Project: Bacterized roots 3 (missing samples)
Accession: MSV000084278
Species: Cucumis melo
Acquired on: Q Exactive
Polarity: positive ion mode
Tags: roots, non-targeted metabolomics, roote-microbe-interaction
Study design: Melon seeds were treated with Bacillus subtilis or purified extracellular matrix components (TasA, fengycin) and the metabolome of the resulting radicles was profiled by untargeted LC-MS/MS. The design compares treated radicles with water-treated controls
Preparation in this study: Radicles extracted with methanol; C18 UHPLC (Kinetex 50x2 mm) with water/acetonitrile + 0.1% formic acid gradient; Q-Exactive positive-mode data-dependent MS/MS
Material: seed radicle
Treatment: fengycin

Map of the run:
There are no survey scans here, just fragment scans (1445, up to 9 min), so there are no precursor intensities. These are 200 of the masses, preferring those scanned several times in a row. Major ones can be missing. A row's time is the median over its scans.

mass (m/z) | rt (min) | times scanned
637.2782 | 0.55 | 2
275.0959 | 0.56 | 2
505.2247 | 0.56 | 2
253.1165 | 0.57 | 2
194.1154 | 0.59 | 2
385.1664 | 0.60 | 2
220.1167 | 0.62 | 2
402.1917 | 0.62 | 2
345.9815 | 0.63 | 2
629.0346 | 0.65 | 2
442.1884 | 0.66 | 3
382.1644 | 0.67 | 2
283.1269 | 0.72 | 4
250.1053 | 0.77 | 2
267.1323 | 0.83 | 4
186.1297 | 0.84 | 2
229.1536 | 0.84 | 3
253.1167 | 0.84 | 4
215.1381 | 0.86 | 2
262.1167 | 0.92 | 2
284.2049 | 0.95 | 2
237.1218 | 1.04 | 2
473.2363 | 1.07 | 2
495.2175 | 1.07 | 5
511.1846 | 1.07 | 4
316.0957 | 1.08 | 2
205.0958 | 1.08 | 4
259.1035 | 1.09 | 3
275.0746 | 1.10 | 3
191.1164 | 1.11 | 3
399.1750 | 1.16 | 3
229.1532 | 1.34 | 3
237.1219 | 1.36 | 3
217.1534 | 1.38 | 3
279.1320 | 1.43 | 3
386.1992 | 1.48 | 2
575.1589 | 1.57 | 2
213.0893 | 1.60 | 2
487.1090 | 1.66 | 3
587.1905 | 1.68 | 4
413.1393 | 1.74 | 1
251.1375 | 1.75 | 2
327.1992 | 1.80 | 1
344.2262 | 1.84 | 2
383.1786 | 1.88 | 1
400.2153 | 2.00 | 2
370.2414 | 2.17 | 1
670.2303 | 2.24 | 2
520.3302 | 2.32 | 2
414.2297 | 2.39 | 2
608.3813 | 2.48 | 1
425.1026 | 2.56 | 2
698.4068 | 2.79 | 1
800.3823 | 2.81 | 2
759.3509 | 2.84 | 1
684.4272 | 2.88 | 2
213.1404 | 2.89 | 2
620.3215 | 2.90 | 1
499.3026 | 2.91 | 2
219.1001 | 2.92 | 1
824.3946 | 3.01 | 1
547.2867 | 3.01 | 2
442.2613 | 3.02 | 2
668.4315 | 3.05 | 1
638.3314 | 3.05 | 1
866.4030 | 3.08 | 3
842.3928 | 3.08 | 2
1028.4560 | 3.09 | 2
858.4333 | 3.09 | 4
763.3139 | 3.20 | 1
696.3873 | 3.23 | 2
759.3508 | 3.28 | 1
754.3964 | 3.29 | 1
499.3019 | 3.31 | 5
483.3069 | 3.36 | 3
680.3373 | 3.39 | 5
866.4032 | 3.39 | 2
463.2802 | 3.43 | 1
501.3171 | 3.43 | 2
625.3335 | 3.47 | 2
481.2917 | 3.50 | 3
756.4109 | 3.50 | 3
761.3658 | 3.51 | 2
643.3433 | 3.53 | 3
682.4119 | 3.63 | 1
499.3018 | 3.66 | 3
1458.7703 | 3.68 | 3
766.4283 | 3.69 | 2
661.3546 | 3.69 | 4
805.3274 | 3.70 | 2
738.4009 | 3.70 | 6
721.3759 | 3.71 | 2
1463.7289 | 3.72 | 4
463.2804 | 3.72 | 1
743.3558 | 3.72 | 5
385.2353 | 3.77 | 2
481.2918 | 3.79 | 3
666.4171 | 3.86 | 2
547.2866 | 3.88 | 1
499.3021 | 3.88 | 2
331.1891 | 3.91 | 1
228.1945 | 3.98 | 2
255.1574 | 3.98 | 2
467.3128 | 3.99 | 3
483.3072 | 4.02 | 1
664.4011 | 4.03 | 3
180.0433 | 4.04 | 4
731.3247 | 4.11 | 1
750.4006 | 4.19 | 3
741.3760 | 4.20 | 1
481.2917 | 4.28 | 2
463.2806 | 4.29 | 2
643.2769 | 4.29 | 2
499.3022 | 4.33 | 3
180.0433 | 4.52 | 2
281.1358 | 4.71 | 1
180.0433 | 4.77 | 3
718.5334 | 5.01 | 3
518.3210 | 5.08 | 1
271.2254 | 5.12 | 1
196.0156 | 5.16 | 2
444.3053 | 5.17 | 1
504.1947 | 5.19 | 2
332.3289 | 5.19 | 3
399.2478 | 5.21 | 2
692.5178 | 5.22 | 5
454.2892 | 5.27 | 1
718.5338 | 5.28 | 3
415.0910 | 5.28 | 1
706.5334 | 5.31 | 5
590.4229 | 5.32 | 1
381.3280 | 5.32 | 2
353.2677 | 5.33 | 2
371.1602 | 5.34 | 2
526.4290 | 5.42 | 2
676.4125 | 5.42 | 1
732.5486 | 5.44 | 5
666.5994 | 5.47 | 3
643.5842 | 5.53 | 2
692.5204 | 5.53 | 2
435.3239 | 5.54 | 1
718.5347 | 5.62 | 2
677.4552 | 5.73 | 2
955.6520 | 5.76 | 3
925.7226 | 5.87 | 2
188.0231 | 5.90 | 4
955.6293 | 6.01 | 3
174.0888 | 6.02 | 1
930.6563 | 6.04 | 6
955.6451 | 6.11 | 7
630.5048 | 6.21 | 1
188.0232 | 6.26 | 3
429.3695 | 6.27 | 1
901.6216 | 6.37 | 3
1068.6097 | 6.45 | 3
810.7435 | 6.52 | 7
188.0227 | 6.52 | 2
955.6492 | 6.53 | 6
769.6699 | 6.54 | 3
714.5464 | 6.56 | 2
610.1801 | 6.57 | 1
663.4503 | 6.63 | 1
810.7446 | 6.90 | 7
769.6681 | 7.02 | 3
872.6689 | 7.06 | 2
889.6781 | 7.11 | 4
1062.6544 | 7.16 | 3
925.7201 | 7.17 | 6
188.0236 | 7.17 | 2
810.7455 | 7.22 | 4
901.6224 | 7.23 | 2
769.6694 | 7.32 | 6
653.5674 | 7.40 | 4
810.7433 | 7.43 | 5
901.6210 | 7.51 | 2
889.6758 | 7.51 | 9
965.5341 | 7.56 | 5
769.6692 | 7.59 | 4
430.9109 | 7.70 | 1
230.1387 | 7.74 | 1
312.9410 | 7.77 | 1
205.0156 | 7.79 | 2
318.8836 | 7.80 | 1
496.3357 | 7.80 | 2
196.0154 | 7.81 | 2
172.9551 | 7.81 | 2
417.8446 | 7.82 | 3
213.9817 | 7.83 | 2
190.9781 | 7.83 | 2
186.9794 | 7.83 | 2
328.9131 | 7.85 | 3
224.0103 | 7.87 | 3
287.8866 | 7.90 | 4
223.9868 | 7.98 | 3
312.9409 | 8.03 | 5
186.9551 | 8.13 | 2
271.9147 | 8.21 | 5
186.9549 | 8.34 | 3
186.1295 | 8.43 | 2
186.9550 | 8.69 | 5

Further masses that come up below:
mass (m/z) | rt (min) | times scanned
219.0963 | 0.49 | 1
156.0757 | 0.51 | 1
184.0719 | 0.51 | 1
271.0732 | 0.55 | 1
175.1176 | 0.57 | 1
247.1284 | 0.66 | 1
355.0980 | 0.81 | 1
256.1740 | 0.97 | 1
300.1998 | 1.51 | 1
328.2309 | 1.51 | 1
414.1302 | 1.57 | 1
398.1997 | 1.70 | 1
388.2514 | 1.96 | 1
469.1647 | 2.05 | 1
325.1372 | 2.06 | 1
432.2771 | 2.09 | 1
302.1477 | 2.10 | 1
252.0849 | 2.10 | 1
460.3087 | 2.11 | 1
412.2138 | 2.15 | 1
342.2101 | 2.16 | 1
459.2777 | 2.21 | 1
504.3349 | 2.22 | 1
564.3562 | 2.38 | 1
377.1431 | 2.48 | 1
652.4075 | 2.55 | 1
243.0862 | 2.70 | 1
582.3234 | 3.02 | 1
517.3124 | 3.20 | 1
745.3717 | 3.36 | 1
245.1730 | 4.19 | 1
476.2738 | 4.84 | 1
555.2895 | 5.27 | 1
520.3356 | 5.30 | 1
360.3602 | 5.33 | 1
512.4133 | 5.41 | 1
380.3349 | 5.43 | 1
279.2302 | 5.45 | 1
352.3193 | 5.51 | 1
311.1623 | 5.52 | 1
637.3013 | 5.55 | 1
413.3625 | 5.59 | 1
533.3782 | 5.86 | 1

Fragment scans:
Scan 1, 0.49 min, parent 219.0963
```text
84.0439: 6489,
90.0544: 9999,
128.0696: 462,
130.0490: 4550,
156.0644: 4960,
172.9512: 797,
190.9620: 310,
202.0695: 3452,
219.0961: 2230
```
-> Likely gamma-glutamyl-beta-alanine, NC(CCC(=O)NCCC(=O)O)C(=O)O (C8H14N2O5, [M+H]+). Confidence 0.77. Class: Carboxylic acids and derivatives.
Assigned peaks:
  84.0439 C4H6NO+
  90.0544 C3H8NO2+
  128.0696 C6H10NO2+
  130.0490 C5H8NO3+
  156.0644 C7H10NO3+
  202.0695 C8H12NO5+
  219.0961 C8H15N2O5+ precursor
Candidates for C8H14N2O5 [M+H]+, with the chance of each:
  gamma-glutamyl-beta-alanine, NC(CCC(=O)NCCC(=O)O)C(=O)O: 77%
  CC(NC(=O)CCC(N)C(=O)O)C(=O)O: 4%
  other: 19%

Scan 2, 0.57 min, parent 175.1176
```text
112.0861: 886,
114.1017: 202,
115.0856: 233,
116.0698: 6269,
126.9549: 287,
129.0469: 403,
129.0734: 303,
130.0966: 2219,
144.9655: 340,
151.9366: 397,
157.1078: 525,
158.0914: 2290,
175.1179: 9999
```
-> [M+H]+ of C6H14N4O2; best candidate, uncertain: Arginine, NC(N)=NCCCC(N)C(=O)O. Confidence 0.58. Class: Carboxylic acids and derivatives.
Assigned peaks:
  112.0861 C5H10N3+
  116.0698 C5H10NO2+
  130.0966 C5H12N3O+
  157.1078 C6H13N4O+
  158.0914 C6H12N3O2+
  175.1179 C6H15N4O2+ precursor
Candidates for C6H14N4O2 [M+H]+, with the chance of each:
  Arginine, NC(N)=NCCCC(N)C(=O)O: 58%
  other: 42%

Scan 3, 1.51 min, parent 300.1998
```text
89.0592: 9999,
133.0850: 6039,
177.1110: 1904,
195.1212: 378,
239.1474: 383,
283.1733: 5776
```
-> [M+NH4]+ of C12H26O7: Hexaethylene glycol, OCCOCCOCCOCCOCCOCCO. Confidence 0.95. Class: Organooxygen compounds.
Assigned peaks:
  89.0592 C4H9O2+
  133.0850 C6H13O3+
  283.1733 C12H27O7+
Candidates for C12H26O7 [M+NH4]+, with the chance of each:
  Hexaethylene glycol, OCCOCCOCCOCCOCCOCCO: 95%
  other: 5%

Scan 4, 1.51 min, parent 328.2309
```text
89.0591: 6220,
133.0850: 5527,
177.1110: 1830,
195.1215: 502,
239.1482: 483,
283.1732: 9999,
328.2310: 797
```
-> [M+NH4]+ of C14H30O7; best candidate, uncertain: CCOCCOCCOCCOCCOCCOCCO. Confidence 0.63. Class: Organooxygen compounds.
Assigned peaks:
  89.0591 C4H9O2+
  133.0850 C6H13O3+
  177.1110 C8H17O4+
  195.1215 C8H19O5+
  239.1482 C10H23O6+
  283.1732 C12H27O7+
  328.2310 C14H34NO7+ precursor
Candidates for C14H30O7 [M+NH4]+, with the chance of each:
  CCOCCOCCOCCOCCOCCOCCO: 63%
  other: 37%

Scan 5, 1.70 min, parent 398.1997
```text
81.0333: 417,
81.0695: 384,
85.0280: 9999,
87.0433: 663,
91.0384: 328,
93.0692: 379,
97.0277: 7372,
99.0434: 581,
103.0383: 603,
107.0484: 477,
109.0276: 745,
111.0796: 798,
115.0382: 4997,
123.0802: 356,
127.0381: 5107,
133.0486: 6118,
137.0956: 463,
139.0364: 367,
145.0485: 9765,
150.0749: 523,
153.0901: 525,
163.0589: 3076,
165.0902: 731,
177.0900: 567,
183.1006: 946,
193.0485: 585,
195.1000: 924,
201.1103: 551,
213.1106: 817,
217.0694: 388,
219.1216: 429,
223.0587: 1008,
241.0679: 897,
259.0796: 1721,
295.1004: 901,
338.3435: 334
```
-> Tentatively C=C(C)CCOC1OC(COC2OCC(O)C(O)C2O)C(O)C(O)C1O or a related isomer (C16H28O10, [M+NH4]+). Confidence 0.52. Class: Fatty Acyls.
Assigned peaks:
  81.0333 C5H5O+
  85.0280 C4H5O2+
  87.0433 C4H7O2+
  97.0277 C5H5O2+
  99.0434 C5H7O2+
  103.0383 C4H7O3+
  107.0484 C7H7O+
  109.0276 C6H5O2+
  111.0796 C7H11O+
  115.0382 C5H7O3+
  127.0381 C6H7O3+
  133.0486 C5H9O4+
  137.0956 C9H13O+
  145.0485 C6H9O4+
  150.0749 C5H12NO4+
  153.0901 C9H13O2+
  163.0589 C6H11O5+
  165.0902 C10H13O2+
  177.0900 C11H13O2+
  183.1006 C10H15O3+
  193.0485 C10H9O4+
  195.1000 C11H15O3+
  201.1103 C10H17O4+
  213.1106 C11H17O4+
  219.1216 C10H19O5+
  295.1004 C11H19O9+
Candidates for C16H28O10 [M+NH4]+, with the chance of each:
  C=C(C)CCOC1OC(COC2OCC(O)C(O)C2O)C(O)C(O)C1O: 8%
  C=C(C)CCOC1OC(COC2OC(CO)C(O)C2O)C(O)C(O)C1O: 5%
  CCC=CCOC1OC(COC2OCC(O)C(O)C2O)C(O)C(O)C1O: 5%
  other: 82%

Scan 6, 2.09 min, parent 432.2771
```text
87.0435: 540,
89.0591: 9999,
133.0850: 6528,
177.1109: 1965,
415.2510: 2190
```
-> Likely Nonaethylene glycol, OCCOCCOCCOCCOCCOCCOCCOCCOCCO (C18H38O10, [M+NH4]+). Confidence 0.88. Class: Organooxygen compounds.
Assigned peaks:
  87.0435 C4H7O2+
  89.0591 C4H9O2+
  133.0850 C6H13O3+
  177.1109 C8H17O4+
  415.2510 C18H39O10+
Candidates for C18H38O10 [M+NH4]+, with the chance of each:
  Nonaethylene glycol, OCCOCCOCCOCCOCCOCCOCCOCCOCCO: 88%
  other: 12%

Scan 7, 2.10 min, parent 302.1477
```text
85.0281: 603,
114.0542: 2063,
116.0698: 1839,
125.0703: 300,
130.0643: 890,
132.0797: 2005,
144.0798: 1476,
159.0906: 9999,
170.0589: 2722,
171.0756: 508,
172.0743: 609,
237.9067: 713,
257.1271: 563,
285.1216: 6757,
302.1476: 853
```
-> Level 3: C16H19N3O3 | [M+H]+ | trp-pro or isomer | c1cccc2[nH]cc(CC(N)C(=O)N3CCCC3C(=O)O)c12. Class: Organic acids and derivatives / Carboxylic acids and derivatives.
Assigned peaks:
  132.0797 C9H10N+
  144.0798 C10H10N+
  159.0906 C10H11N2+
  170.0589 C11H8NO+
  257.1271 C15H17N2O2+
  285.1216 C16H17N2O3+
  302.1476 C16H20N3O3+ precursor

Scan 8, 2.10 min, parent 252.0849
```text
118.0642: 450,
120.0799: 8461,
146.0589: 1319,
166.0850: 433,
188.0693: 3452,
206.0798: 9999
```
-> Likely n-carboxyacetyl-d-phenylalanine, O=C(O)CC(=O)NC(Cc1ccccc1)C(=O)O (C12H13NO5, [M+H]+). Confidence 0.75. Class: Carboxylic acids and derivatives.
Assigned peaks:
  118.0642 C8H8N+
  120.0799 C8H10N+ phenylalanine immonium
  146.0589 C9H8NO+
  166.0850 C9H12NO2+
  188.0693 C11H10NO2+
  206.0798 C11H12NO3+
Candidates for C12H13NO5 [M+H]+, with the chance of each:
  n-carboxyacetyl-d-phenylalanine, O=C(O)CC(=O)NC(Cc1ccccc1)C(=O)O: 75%
  other: 25%

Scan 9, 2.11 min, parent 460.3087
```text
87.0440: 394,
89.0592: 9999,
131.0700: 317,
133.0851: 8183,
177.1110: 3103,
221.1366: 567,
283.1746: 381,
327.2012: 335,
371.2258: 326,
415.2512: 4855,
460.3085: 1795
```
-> [M+NH4]+ of C20H42O10; best candidate, uncertain: PEG-10EO, CCOCCOCCOCCOCCOCCOCCOCCOCCOCCO. Confidence 0.55. Class: Organooxygen compounds.
Assigned peaks:
  89.0592 C4H9O2+
  133.0851 C6H13O3+
  177.1110 C8H17O4+
  221.1366 C10H21O5+
  415.2512 C18H39O10+
  460.3085 C20H46NO10+ precursor
Candidates for C20H42O10 [M+NH4]+, with the chance of each:
  PEG-10EO, CCOCCOCCOCCOCCOCCOCCOCCOCCOCCO: 55%
  other: 45%

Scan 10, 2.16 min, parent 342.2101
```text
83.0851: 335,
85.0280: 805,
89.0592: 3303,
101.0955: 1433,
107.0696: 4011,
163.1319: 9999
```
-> [M+NH4]+ of C14H28O8; probably CCCCOCCOCCOC1OC(CO)C(O)C(O)C1O or a near isomer. Confidence 0.74. Class: Organooxygen compounds.
Assigned peaks:
  85.0280 C4H5O2+
  89.0592 C4H9O2+
  101.0955 C6H13O+
  107.0696 C4H11O3+
  163.1319 C8H19O3+

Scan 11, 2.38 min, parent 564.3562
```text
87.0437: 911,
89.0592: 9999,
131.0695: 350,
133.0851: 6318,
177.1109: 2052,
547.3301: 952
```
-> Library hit: dodecaethylene glycol; C24H50O13; [M+NH4]+; O(CCOCCOCCOCCOCCOCCO)CCOCCOCCOCCOCCOCCO. Compound class: Organooxygen compounds.
Assigned peaks:
  87.0437 C4H7O2+
  89.0592 C4H9O2+
  131.0695 C6H11O3+
  133.0851 C6H13O3+
  177.1109 C8H17O4+
  547.3301 C24H51O13+

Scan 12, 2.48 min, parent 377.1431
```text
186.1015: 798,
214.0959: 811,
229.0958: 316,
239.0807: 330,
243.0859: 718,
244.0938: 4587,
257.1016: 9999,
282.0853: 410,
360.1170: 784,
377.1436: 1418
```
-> Likely Riboflavin, Cc1cc2nc3c(=O)[nH]c(=O)nc-3n(CC(O)C(O)C(O)CO)c2cc1C (C17H20N4O6, [M+H]+). Confidence 0.81. Class: Pteridines and derivatives.
Assigned peaks:
  186.1015 C11H12N3+
  214.0959 C12H12N3O+
  243.0859 C12H11N4O2+
  244.0938 C12H12N4O2+•
  257.1016 C13H13N4O2+
  282.0853 C15H12N3O3+
  360.1170 C17H18N3O6+
  377.1436 C17H21N4O6+ precursor
Candidates for C17H20N4O6 [M+H]+, with the chance of each:
  Riboflavin, Cc1cc2nc3c(=O)[nH]c(=O)nc-3n(CC(O)C(O)C(O)CO)c2cc1C: 81%
  other: 19%

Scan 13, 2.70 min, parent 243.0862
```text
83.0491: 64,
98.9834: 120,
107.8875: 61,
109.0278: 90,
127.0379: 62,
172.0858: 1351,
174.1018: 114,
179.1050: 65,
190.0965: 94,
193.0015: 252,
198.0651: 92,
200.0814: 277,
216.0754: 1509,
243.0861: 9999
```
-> lumichrome, C12H10N4O2, [M+H]+, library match (level 2). SMILES Cc1cc2nc3[nH]c(=O)[nH]c(=O)c3nc2cc1C. Belongs to Organoheterocyclic compounds > Pteridines and derivatives.
Assigned peaks:
  172.0858 C10H10N3+
  198.0651 C11H8N3O+
  200.0814 C11H10N3O+
  216.0754 C11H10N3O2+
  243.0861 C12H11N4O2+ precursor

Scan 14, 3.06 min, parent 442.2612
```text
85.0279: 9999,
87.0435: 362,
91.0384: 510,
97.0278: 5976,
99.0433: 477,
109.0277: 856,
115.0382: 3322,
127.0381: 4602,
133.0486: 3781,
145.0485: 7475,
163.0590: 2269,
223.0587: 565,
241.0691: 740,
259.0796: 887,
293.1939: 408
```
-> Neutral formula C19H36O10 ([M+NH4]+); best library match 2-octoxy-6-[[(2S,3R,4S,5R)-3,4,5-trihydroxyoxan-2-yl]oxymethyl]oxane-3,4,5-triol, SMILES C1(O)C(COC2OCC(O)C(O)C2O)OC(OCCCCCCCC)C(O)C1O. A positional isomer or stereoisomer could give the same spectrum. Belongs to Fatty Acyls.
Assigned peaks:
  85.0279 C4H5O2+
  87.0435 C4H7O2+
  91.0384 C3H7O3+
  97.0278 C5H5O2+
  99.0433 C5H7O2+
  109.0277 C6H5O2+
  115.0382 C5H7O3+
  127.0381 C6H7O3+
  133.0486 C5H9O4+
  145.0485 C6H9O4+
  163.0590 C6H11O5+
  223.0587 C11H11O5+
  241.0691 C11H13O6+
  293.1939 C14H29O6+

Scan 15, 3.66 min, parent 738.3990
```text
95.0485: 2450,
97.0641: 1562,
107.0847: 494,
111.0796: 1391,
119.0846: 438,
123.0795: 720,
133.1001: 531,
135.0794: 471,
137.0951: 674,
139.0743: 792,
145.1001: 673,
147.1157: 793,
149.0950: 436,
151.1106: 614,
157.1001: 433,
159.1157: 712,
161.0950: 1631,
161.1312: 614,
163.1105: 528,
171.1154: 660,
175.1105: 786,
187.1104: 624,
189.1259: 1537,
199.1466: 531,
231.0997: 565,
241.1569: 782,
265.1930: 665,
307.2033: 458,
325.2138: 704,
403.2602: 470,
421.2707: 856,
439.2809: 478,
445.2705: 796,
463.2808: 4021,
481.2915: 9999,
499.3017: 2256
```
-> C38H56O13, seen as [M+NH4]+. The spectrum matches Cucurbitacin B 2-O-beta-D-glucoside, CC(=O)OC(C)(C)C=CC(=O)C(C)(O)C1C(O)CC2(C)C3CC=C4C(CC(OC5OC(CO)C(O)C(O)C5O)C(=O)C4(C)C)C3(C)C(=O)CC12C (MSI level 2). Isomers are not excluded. Belongs to Lipids and lipid-like molecules / Steroids and steroid derivatives.
Assigned peaks:
  95.0485 C6H7O+
  97.0641 C6H9O+
  107.0847 C8H11+
  111.0796 C7H11O+
  119.0846 C9H11+
  123.0795 C8H11O+
  133.1001 C10H13+
  135.0794 C9H11O+
  137.0951 C9H13O+
  139.0743 C8H11O2+
  145.1001 C11H13+
  147.1157 C11H15+
  149.0950 C10H13O+
  151.1106 C10H15O+
  157.1001 C12H13+
  159.1157 C12H15+
  161.0950 C11H13O+
  161.1312 C12H17+
  163.1105 C11H15O+
  171.1154 C13H15+
  175.1105 C12H15O+
  187.1104 C13H15O+
  189.1259 C13H17O+
  199.1466 C15H19+
  231.0997 C14H15O3+
  241.1569 C17H21O+
  265.1930 C20H25+
  307.2033 C22H27O+
  325.2138 C22H29O2+
  403.2602 C28H35O2+
  421.2707 C28H37O3+
  481.2915 C30H41O5+

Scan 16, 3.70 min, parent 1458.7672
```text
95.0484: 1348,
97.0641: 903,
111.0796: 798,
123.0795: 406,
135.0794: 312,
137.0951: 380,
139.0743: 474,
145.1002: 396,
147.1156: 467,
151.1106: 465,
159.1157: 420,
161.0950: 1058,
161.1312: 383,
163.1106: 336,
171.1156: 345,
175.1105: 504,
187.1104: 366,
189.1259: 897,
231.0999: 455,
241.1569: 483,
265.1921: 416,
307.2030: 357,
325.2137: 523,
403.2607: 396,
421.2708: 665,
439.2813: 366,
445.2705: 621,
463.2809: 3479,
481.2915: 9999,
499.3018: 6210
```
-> Appears at about the same time as scan 15, and the two masses fit one molecule, C38H56O13, as [M+NH4]+ there and [2M+NH4]+ here. Tentatively Cucurbitacin B 2-O-beta-D-glucoside, CC(=O)OC(C)(C)C=CC(=O)C(C)(O)C1C(O)CC2(C)C3CC=C4C(CC(OC5OC(CO)C(O)C(O)C5O)C(=O)C4(C)C)C3(C)C(=O)CC12C or a related isomer (C38H56O13, [2M+NH4]+). Confidence 0.67. Class: Steroids and steroid derivatives. This ion alone may not settle the call.
Assigned peaks:
  95.0484 C6H7O+
  97.0641 C6H9O+
  111.0796 C7H11O+
  123.0795 C8H11O+
  139.0743 C8H11O2+
  147.1156 C11H15+
  151.1106 C10H15O+
  159.1157 C12H15+
  161.0950 C11H13O+
  175.1105 C12H15O+
  189.1259 C13H17O+
  231.0999 C14H15O3+
  241.1569 C17H21O+
  265.1921 C20H25+
  325.2137 C22H29O2+
  421.2708 C28H37O3+
  445.2705 C30H37O3+
  463.2809 C30H39O4+
  481.2915 C30H41O5+
  499.3018 C30H43O6+

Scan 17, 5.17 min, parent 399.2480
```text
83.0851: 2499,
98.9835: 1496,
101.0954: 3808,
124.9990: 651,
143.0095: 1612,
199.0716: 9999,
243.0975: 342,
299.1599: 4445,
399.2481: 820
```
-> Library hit: Tri(butoxyethyl)phosphate; C18H39O7P; [M+H]+; CCCCOCCOP(=O)(OCCOCCCC)OCCOCCCC. Compound class: Organic acids and derivatives / Organic phosphoric acids and derivatives.
Assigned peaks:
  83.0851 C6H11+
  98.9835 H4O4P+
  101.0954 C6H13O+
  124.9990 C2H6O4P+
  143.0095 C2H8O5P+
  199.0716 C6H16O5P+
  243.0975 C8H20O6P+
  299.1599 C12H28O6P+
  399.2481 C18H40O7P+ precursor

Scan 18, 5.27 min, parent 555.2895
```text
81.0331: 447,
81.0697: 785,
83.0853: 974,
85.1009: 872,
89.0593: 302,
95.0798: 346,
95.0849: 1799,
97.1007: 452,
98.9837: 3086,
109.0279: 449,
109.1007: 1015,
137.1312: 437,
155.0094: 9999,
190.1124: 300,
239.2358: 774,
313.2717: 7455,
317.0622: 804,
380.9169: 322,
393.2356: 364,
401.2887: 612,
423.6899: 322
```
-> Likely the lipid LPI 16:0 (C25H49O12P, [M+H-H2O]+). Confidence 0.82.
Assigned peaks:
  81.0331 C5H5O+
  81.0697 C6H9+
  83.0853 C6H11+
  85.1009 C6H13+
  95.0849 C7H11+
  97.1007 C7H13+
  98.9837 H4O4P+
  109.0279 C6H5O2+
  109.1007 C8H13+
  137.1312 C10H17+
  155.0094 C3H8O5P+
  239.2358 C16H31O+
  313.2717 C19H37O3+
  317.0622 C9H18O10P+
  401.2887 C22H41O6+

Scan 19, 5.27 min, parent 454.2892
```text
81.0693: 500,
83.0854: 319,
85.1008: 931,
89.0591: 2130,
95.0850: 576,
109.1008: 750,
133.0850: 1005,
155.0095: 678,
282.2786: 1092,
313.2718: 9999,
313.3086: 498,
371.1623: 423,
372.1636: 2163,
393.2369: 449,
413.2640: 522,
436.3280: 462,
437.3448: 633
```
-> Lipid: LPE 16:0 (C21H44NO7P, [M+H]+).
Assigned peaks:
  81.0693 C6H9+
  85.1008 C6H13+
  89.0591 C4H9O2+
  95.0850 C7H11+
  109.1008 C8H13+
  133.0850 C6H13O3+
  155.0095 C3H8O5P+
  313.2718 C19H37O3+
  313.3086 C20H41O2+
  393.2369 C19H38O6P+
  413.2640 C19H42O7P+

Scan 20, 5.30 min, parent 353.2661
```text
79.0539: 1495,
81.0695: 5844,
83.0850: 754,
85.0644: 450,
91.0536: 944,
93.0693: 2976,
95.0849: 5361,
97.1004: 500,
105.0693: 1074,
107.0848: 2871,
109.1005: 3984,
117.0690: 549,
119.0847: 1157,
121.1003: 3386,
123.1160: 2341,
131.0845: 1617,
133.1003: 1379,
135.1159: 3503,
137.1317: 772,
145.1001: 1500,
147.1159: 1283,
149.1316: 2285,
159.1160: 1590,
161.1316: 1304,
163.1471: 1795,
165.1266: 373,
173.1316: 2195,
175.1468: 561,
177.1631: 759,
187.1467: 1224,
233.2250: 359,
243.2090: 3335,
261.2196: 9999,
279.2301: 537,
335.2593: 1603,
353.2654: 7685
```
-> A weak lead: MG 18:3, C21H36O4, [M+H]+. Confidence 0.57.
Assigned peaks:
  79.0539 C6H7+
  81.0695 C6H9+
  83.0850 C6H11+
  85.0644 C5H9O+
  91.0536 C7H7+
  93.0693 C7H9+
  95.0849 C7H11+
  97.1004 C7H13+
  105.0693 C8H9+
  107.0848 C8H11+
  109.1005 C8H13+
  117.0690 C9H9+
  119.0847 C9H11+
  121.1003 C9H13+
  123.1160 C9H15+
  131.0845 C10H11+
  133.1003 C10H13+
  135.1159 C10H15+
  137.1317 C10H17+
  145.1001 C11H13+
  147.1159 C11H15+
  149.1316 C11H17+
  159.1160 C12H15+
  161.1316 C12H17+
  163.1471 C12H19+
  173.1316 C13H17+
  175.1468 C13H19+
  177.1631 C13H21+
  187.1467 C14H19+
  243.2090 C18H27+
  261.2196 C18H29O+
  279.2301 C18H31O2+
  353.2654 C21H37O4+ precursor

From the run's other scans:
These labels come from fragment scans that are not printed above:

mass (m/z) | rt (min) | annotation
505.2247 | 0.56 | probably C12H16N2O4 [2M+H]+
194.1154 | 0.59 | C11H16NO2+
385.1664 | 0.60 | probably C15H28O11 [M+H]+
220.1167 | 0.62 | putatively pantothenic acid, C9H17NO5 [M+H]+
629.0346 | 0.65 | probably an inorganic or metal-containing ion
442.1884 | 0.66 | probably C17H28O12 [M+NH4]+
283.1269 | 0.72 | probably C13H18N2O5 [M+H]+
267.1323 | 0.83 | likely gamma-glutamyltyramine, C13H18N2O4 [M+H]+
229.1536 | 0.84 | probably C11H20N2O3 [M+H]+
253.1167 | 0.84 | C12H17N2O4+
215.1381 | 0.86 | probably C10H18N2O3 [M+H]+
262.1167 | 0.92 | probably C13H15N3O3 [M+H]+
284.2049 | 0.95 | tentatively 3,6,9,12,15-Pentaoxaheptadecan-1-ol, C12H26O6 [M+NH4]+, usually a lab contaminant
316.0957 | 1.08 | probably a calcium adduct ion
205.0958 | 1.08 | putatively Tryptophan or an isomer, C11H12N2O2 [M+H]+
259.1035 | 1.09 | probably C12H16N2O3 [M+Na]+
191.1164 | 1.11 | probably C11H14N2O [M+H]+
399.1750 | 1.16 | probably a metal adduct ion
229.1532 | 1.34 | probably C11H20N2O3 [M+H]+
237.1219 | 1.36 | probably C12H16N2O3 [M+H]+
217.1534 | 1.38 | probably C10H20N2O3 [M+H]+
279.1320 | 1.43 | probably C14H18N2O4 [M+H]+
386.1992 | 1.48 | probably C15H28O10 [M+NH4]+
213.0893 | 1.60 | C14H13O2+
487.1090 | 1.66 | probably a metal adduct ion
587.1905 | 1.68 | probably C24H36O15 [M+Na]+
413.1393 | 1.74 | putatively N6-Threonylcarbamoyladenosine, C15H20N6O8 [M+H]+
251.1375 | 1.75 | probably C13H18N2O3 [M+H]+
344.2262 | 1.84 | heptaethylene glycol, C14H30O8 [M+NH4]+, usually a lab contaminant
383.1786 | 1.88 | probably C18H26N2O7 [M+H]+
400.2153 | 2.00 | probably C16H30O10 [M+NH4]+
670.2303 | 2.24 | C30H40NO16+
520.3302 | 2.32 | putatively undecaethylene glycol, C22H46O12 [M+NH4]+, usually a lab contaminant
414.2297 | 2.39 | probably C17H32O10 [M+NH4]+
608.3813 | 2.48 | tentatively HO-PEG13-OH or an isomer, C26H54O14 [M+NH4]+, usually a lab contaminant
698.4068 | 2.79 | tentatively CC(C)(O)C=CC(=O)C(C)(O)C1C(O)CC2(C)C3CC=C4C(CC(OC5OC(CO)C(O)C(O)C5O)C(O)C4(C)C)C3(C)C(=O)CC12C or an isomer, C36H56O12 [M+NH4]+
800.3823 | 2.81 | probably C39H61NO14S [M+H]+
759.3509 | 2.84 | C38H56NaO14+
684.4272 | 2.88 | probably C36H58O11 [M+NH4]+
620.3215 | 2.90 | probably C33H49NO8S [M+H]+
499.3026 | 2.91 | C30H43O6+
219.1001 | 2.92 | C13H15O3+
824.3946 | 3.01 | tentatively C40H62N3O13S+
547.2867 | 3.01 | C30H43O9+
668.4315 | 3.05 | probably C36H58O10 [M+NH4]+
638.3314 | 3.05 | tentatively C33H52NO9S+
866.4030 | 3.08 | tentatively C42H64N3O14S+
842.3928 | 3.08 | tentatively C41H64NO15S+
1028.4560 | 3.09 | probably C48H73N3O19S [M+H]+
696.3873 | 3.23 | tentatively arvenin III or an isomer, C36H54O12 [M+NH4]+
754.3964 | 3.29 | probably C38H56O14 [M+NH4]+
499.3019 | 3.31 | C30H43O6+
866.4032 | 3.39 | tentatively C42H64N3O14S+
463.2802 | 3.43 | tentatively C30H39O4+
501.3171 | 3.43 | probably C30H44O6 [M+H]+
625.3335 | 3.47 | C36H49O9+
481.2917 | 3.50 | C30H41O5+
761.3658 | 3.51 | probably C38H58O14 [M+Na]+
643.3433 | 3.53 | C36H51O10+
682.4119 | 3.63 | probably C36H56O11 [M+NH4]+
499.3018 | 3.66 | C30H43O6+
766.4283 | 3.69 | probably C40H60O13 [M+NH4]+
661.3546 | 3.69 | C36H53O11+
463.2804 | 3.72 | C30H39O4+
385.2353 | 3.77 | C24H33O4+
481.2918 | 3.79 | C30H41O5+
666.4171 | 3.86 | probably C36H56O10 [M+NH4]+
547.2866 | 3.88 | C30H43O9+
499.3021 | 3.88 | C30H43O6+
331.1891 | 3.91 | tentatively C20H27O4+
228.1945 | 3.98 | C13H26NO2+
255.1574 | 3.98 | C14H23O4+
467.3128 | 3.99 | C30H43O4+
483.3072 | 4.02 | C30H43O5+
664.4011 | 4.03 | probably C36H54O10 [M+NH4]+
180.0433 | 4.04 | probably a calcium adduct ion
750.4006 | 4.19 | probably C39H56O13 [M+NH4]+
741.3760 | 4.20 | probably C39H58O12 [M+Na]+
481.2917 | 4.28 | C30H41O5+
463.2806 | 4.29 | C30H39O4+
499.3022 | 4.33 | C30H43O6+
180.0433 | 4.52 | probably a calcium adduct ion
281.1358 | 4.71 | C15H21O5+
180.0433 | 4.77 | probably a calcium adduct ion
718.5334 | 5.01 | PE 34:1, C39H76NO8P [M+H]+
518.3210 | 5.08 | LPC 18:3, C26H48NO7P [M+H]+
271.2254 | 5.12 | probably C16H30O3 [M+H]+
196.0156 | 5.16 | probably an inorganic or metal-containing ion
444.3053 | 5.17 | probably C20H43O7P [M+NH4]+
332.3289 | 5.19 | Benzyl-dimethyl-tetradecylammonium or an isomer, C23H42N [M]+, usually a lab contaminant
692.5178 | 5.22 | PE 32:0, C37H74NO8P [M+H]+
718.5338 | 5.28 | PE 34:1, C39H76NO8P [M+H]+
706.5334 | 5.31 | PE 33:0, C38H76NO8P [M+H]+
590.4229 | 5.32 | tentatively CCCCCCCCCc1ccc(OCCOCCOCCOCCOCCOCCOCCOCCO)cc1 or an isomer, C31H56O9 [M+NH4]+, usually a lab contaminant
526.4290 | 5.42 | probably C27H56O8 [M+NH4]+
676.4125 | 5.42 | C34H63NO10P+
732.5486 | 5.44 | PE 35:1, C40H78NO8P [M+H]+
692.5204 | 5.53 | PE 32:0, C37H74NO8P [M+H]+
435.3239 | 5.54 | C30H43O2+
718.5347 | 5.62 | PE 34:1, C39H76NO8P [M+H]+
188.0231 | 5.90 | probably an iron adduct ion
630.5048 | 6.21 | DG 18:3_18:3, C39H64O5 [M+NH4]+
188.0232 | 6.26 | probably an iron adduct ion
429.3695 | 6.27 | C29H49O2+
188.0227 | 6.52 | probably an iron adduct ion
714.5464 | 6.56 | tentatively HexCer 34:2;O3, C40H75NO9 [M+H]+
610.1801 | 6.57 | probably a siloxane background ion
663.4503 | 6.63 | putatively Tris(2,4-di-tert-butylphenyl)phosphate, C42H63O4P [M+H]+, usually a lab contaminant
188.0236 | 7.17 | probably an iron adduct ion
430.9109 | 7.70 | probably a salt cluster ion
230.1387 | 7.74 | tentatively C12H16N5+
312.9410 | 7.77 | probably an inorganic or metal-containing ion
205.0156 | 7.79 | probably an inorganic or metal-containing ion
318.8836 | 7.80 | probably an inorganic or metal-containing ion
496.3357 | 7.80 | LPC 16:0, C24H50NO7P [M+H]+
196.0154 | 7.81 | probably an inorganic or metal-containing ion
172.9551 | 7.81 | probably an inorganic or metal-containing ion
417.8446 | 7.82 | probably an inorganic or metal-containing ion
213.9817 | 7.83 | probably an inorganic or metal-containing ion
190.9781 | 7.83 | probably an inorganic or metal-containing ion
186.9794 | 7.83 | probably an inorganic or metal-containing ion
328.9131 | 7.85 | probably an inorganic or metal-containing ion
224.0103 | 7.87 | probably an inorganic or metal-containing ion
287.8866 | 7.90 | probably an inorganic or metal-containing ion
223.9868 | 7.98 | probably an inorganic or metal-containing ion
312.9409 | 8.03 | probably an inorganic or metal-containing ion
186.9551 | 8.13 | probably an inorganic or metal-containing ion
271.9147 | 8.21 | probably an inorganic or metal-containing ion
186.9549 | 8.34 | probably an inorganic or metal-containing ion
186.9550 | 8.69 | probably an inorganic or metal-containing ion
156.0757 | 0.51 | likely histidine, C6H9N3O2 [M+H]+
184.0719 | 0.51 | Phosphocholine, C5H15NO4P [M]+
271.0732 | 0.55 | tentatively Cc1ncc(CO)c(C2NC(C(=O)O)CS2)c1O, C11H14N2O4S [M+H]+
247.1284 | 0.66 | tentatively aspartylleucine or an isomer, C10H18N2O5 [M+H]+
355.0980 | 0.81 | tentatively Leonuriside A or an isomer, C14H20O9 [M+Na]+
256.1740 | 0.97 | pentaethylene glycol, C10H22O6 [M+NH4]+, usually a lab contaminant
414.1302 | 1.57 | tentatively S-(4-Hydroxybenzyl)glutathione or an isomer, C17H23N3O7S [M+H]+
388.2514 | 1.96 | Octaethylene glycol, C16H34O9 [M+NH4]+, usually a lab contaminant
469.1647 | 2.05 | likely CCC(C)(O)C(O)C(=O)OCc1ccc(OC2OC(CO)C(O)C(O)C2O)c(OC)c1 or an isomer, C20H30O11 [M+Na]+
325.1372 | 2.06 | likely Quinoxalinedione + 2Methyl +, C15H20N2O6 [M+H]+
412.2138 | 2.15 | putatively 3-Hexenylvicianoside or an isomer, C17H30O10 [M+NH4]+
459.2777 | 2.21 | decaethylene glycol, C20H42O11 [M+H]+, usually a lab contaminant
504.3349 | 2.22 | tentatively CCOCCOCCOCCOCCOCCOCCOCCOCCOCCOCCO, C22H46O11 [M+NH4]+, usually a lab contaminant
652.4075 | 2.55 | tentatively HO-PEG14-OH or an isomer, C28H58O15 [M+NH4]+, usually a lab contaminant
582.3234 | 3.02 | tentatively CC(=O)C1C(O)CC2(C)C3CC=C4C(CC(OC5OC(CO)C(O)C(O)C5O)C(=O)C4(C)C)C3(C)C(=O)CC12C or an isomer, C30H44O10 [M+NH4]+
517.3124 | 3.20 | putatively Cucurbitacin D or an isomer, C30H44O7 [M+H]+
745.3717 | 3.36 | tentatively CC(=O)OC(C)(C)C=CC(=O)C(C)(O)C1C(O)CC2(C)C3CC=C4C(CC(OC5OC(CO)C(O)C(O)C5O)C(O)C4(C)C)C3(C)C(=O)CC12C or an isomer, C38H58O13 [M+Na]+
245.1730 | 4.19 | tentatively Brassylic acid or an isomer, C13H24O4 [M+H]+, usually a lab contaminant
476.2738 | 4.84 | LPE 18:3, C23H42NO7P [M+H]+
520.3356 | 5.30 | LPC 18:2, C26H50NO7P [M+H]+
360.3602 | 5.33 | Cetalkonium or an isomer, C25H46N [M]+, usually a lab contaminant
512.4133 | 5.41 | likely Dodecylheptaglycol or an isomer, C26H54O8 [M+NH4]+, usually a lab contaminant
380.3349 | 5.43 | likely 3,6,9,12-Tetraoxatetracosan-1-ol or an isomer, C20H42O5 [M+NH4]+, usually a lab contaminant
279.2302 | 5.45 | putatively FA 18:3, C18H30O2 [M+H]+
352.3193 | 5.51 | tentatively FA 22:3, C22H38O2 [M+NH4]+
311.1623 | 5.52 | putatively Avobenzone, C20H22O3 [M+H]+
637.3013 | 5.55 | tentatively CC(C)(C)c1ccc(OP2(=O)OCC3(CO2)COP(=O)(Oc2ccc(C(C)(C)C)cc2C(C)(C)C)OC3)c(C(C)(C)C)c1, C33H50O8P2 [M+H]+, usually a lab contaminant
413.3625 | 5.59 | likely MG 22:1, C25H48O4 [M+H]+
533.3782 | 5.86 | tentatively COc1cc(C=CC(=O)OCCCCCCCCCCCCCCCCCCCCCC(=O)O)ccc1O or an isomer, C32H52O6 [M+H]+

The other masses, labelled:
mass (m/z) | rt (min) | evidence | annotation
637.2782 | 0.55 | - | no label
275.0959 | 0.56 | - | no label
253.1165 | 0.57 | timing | probably [M+H]+ of the molecule that gives 505.2247 (C12H16N2O4)
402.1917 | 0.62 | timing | probably [M+NH4]+ of the molecule that gives 385.1664 (C15H28O11)
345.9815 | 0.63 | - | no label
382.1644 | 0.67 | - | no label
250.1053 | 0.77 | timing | probably [M+H-NH3]+ of the molecule that gives 267.1323 (likely gamma-glutamyltyramine)
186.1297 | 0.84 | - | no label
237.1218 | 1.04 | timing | probably [M+H]+ of the molecule that gives 259.1035 (C12H16N2O3)
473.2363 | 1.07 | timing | probably [2M+H]+ of the molecule that gives 259.1035 (C12H16N2O3)
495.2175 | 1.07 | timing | probably [2M+Na]+ of the molecule that gives 259.1035 (C12H16N2O3)
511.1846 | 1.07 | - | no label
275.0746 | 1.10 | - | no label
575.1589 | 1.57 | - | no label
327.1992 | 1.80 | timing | probably [M+H]+ of the molecule that gives 344.2262 (heptaethylene glycol), usually a lab contaminant
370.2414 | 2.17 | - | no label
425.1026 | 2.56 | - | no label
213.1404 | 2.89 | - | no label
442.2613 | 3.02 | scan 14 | putatively 2-octoxy-6-[[(2S,3R,4S,5R)-3,4,5-trihydroxyoxan-2-yl]oxymethyl]oxane-3,4,5-triol or an isomer, C19H36O10 [M+NH4]+
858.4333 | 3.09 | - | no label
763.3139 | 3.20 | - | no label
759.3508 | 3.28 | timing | probably [M+Na]+ of the molecule that gives 754.3964 (C38H56O14)
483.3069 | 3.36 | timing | probably [M+H-H2O]+ of the molecule that gives 501.3171 (C30H44O6)
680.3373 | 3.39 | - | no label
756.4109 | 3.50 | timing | probably [M+NH4]+ of the molecule that gives 761.3658 (C38H58O14)
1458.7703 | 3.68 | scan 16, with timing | probably [2M+NH4]+ of the molecule that gives 738.4009 (putatively Cucurbitacin B 2-O-beta-D-glucoside or an isomer)
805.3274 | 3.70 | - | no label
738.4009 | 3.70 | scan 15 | putatively Cucurbitacin B 2-O-beta-D-glucoside or an isomer, C38H56O13 [M+NH4]+
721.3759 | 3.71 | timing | probably [M+H]+ of the molecule that gives 738.4009 (putatively Cucurbitacin B 2-O-beta-D-glucoside or an isomer)
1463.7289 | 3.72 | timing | probably [2M+Na]+ of the molecule that gives 738.4009 (putatively Cucurbitacin B 2-O-beta-D-glucoside or an isomer)
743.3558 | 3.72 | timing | probably [M+Na]+ of the molecule that gives 738.4009 (putatively Cucurbitacin B 2-O-beta-D-glucoside or an isomer)
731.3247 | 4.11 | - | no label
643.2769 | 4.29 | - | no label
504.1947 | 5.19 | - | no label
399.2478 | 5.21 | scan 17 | putatively Tri(butoxyethyl)phosphate, C18H39O7P [M+H]+, usually a lab contaminant
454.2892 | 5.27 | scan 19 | LPE 16:0, C21H44NO7P [M+H]+
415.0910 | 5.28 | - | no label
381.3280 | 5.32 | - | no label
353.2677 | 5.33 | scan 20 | tentatively MG 18:3, C21H36O4 [M+H]+
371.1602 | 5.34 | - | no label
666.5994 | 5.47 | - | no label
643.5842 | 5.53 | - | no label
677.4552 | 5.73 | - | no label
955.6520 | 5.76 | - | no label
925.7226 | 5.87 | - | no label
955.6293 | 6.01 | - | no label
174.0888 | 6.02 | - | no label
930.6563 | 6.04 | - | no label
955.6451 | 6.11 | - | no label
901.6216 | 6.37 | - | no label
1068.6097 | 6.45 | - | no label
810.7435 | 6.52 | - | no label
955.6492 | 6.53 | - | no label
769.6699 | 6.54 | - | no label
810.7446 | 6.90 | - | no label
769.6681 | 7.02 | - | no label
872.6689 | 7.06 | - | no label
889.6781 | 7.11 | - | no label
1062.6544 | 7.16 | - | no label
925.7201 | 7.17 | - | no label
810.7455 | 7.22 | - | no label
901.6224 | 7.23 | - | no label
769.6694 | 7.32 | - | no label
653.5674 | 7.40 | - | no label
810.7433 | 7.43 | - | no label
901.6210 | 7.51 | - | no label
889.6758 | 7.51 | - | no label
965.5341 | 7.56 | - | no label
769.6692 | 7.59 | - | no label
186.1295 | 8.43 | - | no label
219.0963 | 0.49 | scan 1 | likely gamma-glutamyl-beta-alanine, C8H14N2O5 [M+H]+
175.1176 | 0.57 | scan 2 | tentatively Arginine, C6H14N4O2 [M+H]+
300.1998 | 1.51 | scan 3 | Hexaethylene glycol, C12H26O7 [M+NH4]+, usually a lab contaminant
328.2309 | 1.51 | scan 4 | tentatively CCOCCOCCOCCOCCOCCOCCO, C14H30O7 [M+NH4]+, usually a lab contaminant
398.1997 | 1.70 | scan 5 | tentatively C=C(C)CCOC1OC(COC2OCC(O)C(O)C2O)C(O)C(O)C1O or an isomer, C16H28O10 [M+NH4]+
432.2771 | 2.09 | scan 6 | likely Nonaethylene glycol, C18H38O10 [M+NH4]+, usually a lab contaminant
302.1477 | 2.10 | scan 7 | tentatively trp-pro or an isomer, C16H19N3O3 [M+H]+
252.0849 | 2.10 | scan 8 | likely n-carboxyacetyl-d-phenylalanine, C12H13NO5 [M+H]+
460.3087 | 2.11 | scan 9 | tentatively PEG-10EO, C20H42O10 [M+NH4]+, usually a lab contaminant
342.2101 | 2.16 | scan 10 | likely CCCCOCCOCCOC1OC(CO)C(O)C(O)C1O or an isomer, C14H28O8 [M+NH4]+, usually a lab contaminant
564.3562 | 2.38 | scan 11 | putatively dodecaethylene glycol, C24H50O13 [M+NH4]+, usually a lab contaminant
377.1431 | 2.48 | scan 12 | likely Riboflavin, C17H20N4O6 [M+H]+
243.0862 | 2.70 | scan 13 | putatively lumichrome, C12H10N4O2 [M+H]+
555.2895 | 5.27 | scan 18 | likely LPI 16:0, C25H49O12P [M+H-H2O]+

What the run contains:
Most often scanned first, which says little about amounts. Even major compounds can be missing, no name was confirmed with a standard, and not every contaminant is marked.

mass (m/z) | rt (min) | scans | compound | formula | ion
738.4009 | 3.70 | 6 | putatively Cucurbitacin B 2-O-beta-D-glucoside or an isomer | C38H56O13 | [M+NH4]+
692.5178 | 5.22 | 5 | PE 32:0 | C37H74NO8P | [M+H]+
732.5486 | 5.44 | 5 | PE 35:1 | C40H78NO8P | [M+H]+
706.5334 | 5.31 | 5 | PE 33:0 | C38H76NO8P | [M+H]+
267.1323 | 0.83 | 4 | likely gamma-glutamyltyramine | C13H18N2O4 | [M+H]+
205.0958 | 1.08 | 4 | putatively Tryptophan or an isomer | C11H12N2O2 | [M+H]+
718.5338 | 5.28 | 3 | PE 34:1 | C39H76NO8P | [M+H]+
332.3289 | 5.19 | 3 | Benzyl-dimethyl-tetradecylammonium or an isomer, usually a lab contaminant | C23H42N | [M]+
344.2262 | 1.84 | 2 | heptaethylene glycol, usually a lab contaminant | C14H30O8 | [M+NH4]+
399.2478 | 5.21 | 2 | putatively Tri(butoxyethyl)phosphate, usually a lab contaminant | C18H39O7P | [M+H]+
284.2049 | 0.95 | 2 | tentatively 3,6,9,12,15-Pentaoxaheptadecan-1-ol, usually a lab contaminant | C12H26O6 | [M+NH4]+
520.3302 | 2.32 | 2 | putatively undecaethylene glycol, usually a lab contaminant | C22H46O12 | [M+NH4]+
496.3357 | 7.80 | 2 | LPC 16:0 | C24H50NO7P | [M+H]+
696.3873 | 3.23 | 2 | tentatively arvenin III or an isomer | C36H54O12 | [M+NH4]+
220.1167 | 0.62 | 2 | putatively pantothenic acid | C9H17NO5 | [M+H]+
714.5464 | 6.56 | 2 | tentatively HexCer 34:2;O3 | C40H75NO9 | [M+H]+
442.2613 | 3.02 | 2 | putatively 2-octoxy-6-[[(2S,3R,4S,5R)-3,4,5-trihydroxyoxan-2-yl]oxymethyl]oxane-3,4,5-triol or an isomer | C19H36O10 | [M+NH4]+
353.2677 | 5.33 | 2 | tentatively MG 18:3 | C21H36O4 | [M+H]+
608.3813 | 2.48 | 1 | tentatively HO-PEG13-OH or an isomer, usually a lab contaminant | C26H54O14 | [M+NH4]+
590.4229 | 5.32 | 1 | tentatively CCCCCCCCCc1ccc(OCCOCCOCCOCCOCCOCCOCCOCCO)cc1 or an isomer, usually a lab contaminant | C31H56O9 | [M+NH4]+
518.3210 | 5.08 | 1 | LPC 18:3 | C26H48NO7P | [M+H]+
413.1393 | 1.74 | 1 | putatively N6-Threonylcarbamoyladenosine | C15H20N6O8 | [M+H]+
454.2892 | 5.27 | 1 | LPE 16:0 | C21H44NO7P | [M+H]+
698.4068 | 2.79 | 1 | tentatively CC(C)(O)C=CC(=O)C(C)(O)C1C(O)CC2(C)C3CC=C4C(CC(OC5OC(CO)C(O)C(O)C5O)C(O)C4(C)C)C3(C)C(=O)CC12C or an isomer | C36H56O12 | [M+NH4]+
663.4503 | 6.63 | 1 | putatively Tris(2,4-di-tert-butylphenyl)phosphate, usually a lab contaminant | C42H63O4P | [M+H]+
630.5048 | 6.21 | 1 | DG 18:3_18:3 | C39H64O5 | [M+NH4]+
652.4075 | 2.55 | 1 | tentatively HO-PEG14-OH or an isomer, usually a lab contaminant | C28H58O15 | [M+NH4]+
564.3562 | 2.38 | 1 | putatively dodecaethylene glycol, usually a lab contaminant | C24H50O13 | [M+NH4]+
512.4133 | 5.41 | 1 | likely Dodecylheptaglycol or an isomer, usually a lab contaminant | C26H54O8 | [M+NH4]+
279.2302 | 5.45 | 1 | putatively FA 18:3 | C18H30O2 | [M+H]+
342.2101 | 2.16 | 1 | likely CCCCOCCOCCOC1OC(CO)C(O)C(O)C1O or an isomer, usually a lab contaminant | C14H28O8 | [M+NH4]+
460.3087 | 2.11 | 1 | tentatively PEG-10EO, usually a lab contaminant | C20H42O10 | [M+NH4]+
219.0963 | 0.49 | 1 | likely gamma-glutamyl-beta-alanine | C8H14N2O5 | [M+H]+
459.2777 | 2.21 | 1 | decaethylene glycol, usually a lab contaminant | C20H42O11 | [M+H]+
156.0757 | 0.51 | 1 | likely histidine | C6H9N3O2 | [M+H]+
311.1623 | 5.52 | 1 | putatively Avobenzone | C20H22O3 | [M+H]+
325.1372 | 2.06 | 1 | likely Quinoxalinedione + 2Methyl + | C15H20N2O6 | [M+H]+
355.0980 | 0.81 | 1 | tentatively Leonuriside A or an isomer | C14H20O9 | [M+Na]+
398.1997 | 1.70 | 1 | tentatively C=C(C)CCOC1OC(COC2OCC(O)C(O)C2O)C(O)C(O)C1O or an isomer | C16H28O10 | [M+NH4]+
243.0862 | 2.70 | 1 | putatively lumichrome | C12H10N4O2 | [M+H]+
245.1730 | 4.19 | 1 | tentatively Brassylic acid or an isomer, usually a lab contaminant | C13H24O4 | [M+H]+
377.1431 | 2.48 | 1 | likely Riboflavin | C17H20N4O6 | [M+H]+
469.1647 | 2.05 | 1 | likely CCC(C)(O)C(O)C(=O)OCc1ccc(OC2OC(CO)C(O)C(O)C2O)c(OC)c1 or an isomer | C20H30O11 | [M+Na]+
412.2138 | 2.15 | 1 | putatively 3-Hexenylvicianoside or an isomer | C17H30O10 | [M+NH4]+
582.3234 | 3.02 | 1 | tentatively CC(=O)C1C(O)CC2(C)C3CC=C4C(CC(OC5OC(CO)C(O)C(O)C5O)C(=O)C4(C)C)C3(C)C(=O)CC12C or an isomer | C30H44O10 | [M+NH4]+
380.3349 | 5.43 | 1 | likely 3,6,9,12-Tetraoxatetracosan-1-ol or an isomer, usually a lab contaminant | C20H42O5 | [M+NH4]+
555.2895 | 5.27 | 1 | likely LPI 16:0 | C25H49O12P | [M+H-H2O]+
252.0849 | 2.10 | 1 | likely n-carboxyacetyl-d-phenylalanine | C12H13NO5 | [M+H]+
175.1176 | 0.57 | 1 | tentatively Arginine | C6H14N4O2 | [M+H]+
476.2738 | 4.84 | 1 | LPE 18:3 | C23H42NO7P | [M+H]+
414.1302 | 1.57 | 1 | tentatively S-(4-Hydroxybenzyl)glutathione or an isomer | C17H23N3O7S | [M+H]+
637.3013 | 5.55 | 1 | tentatively CC(C)(C)c1ccc(OP2(=O)OCC3(CO2)COP(=O)(Oc2ccc(C(C)(C)C)cc2C(C)(C)C)OC3)c(C(C)(C)C)c1, usually a lab contaminant | C33H50O8P2 | [M+H]+
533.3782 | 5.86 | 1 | tentatively COc1cc(C=CC(=O)OCCCCCCCCCCCCCCCCCCCCCC(=O)O)ccc1O or an isomer | C32H52O6 | [M+H]+
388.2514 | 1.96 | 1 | Octaethylene glycol, usually a lab contaminant | C16H34O9 | [M+NH4]+
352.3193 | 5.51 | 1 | tentatively FA 22:3 | C22H38O2 | [M+NH4]+
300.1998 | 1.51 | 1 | Hexaethylene glycol, usually a lab contaminant | C12H26O7 | [M+NH4]+
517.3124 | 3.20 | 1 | putatively Cucurbitacin D or an isomer | C30H44O7 | [M+H]+
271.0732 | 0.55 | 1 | tentatively Cc1ncc(CO)c(C2NC(C(=O)O)CS2)c1O | C11H14N2O4S | [M+H]+
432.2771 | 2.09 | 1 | likely Nonaethylene glycol, usually a lab contaminant | C18H38O10 | [M+NH4]+
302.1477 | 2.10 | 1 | tentatively trp-pro or an isomer | C16H19N3O3 | [M+H]+
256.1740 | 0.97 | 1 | pentaethylene glycol, usually a lab contaminant | C10H22O6 | [M+NH4]+
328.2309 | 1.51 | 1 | tentatively CCOCCOCCOCCOCCOCCOCCO, usually a lab contaminant | C14H30O7 | [M+NH4]+
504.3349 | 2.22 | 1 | tentatively CCOCCOCCOCCOCCOCCOCCOCCOCCOCCOCCO, usually a lab contaminant | C22H46O11 | [M+NH4]+
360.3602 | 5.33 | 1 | Cetalkonium or an isomer, usually a lab contaminant | C25H46N | [M]+
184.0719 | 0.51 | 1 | Phosphocholine | C5H15NO4P | [M]+
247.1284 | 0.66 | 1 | tentatively aspartylleucine or an isomer | C10H18N2O5 | [M+H]+
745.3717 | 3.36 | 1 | tentatively CC(=O)OC(C)(C)C=CC(=O)C(C)(O)C1C(O)CC2(C)C3CC=C4C(CC(OC5OC(CO)C(O)C(O)C5O)C(O)C4(C)C)C3(C)C(=O)CC12C or an isomer | C38H58O13 | [M+Na]+
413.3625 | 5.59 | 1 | likely MG 22:1 | C25H48O4 | [M+H]+
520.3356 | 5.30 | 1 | LPC 18:2 | C26H50NO7P | [M+H]+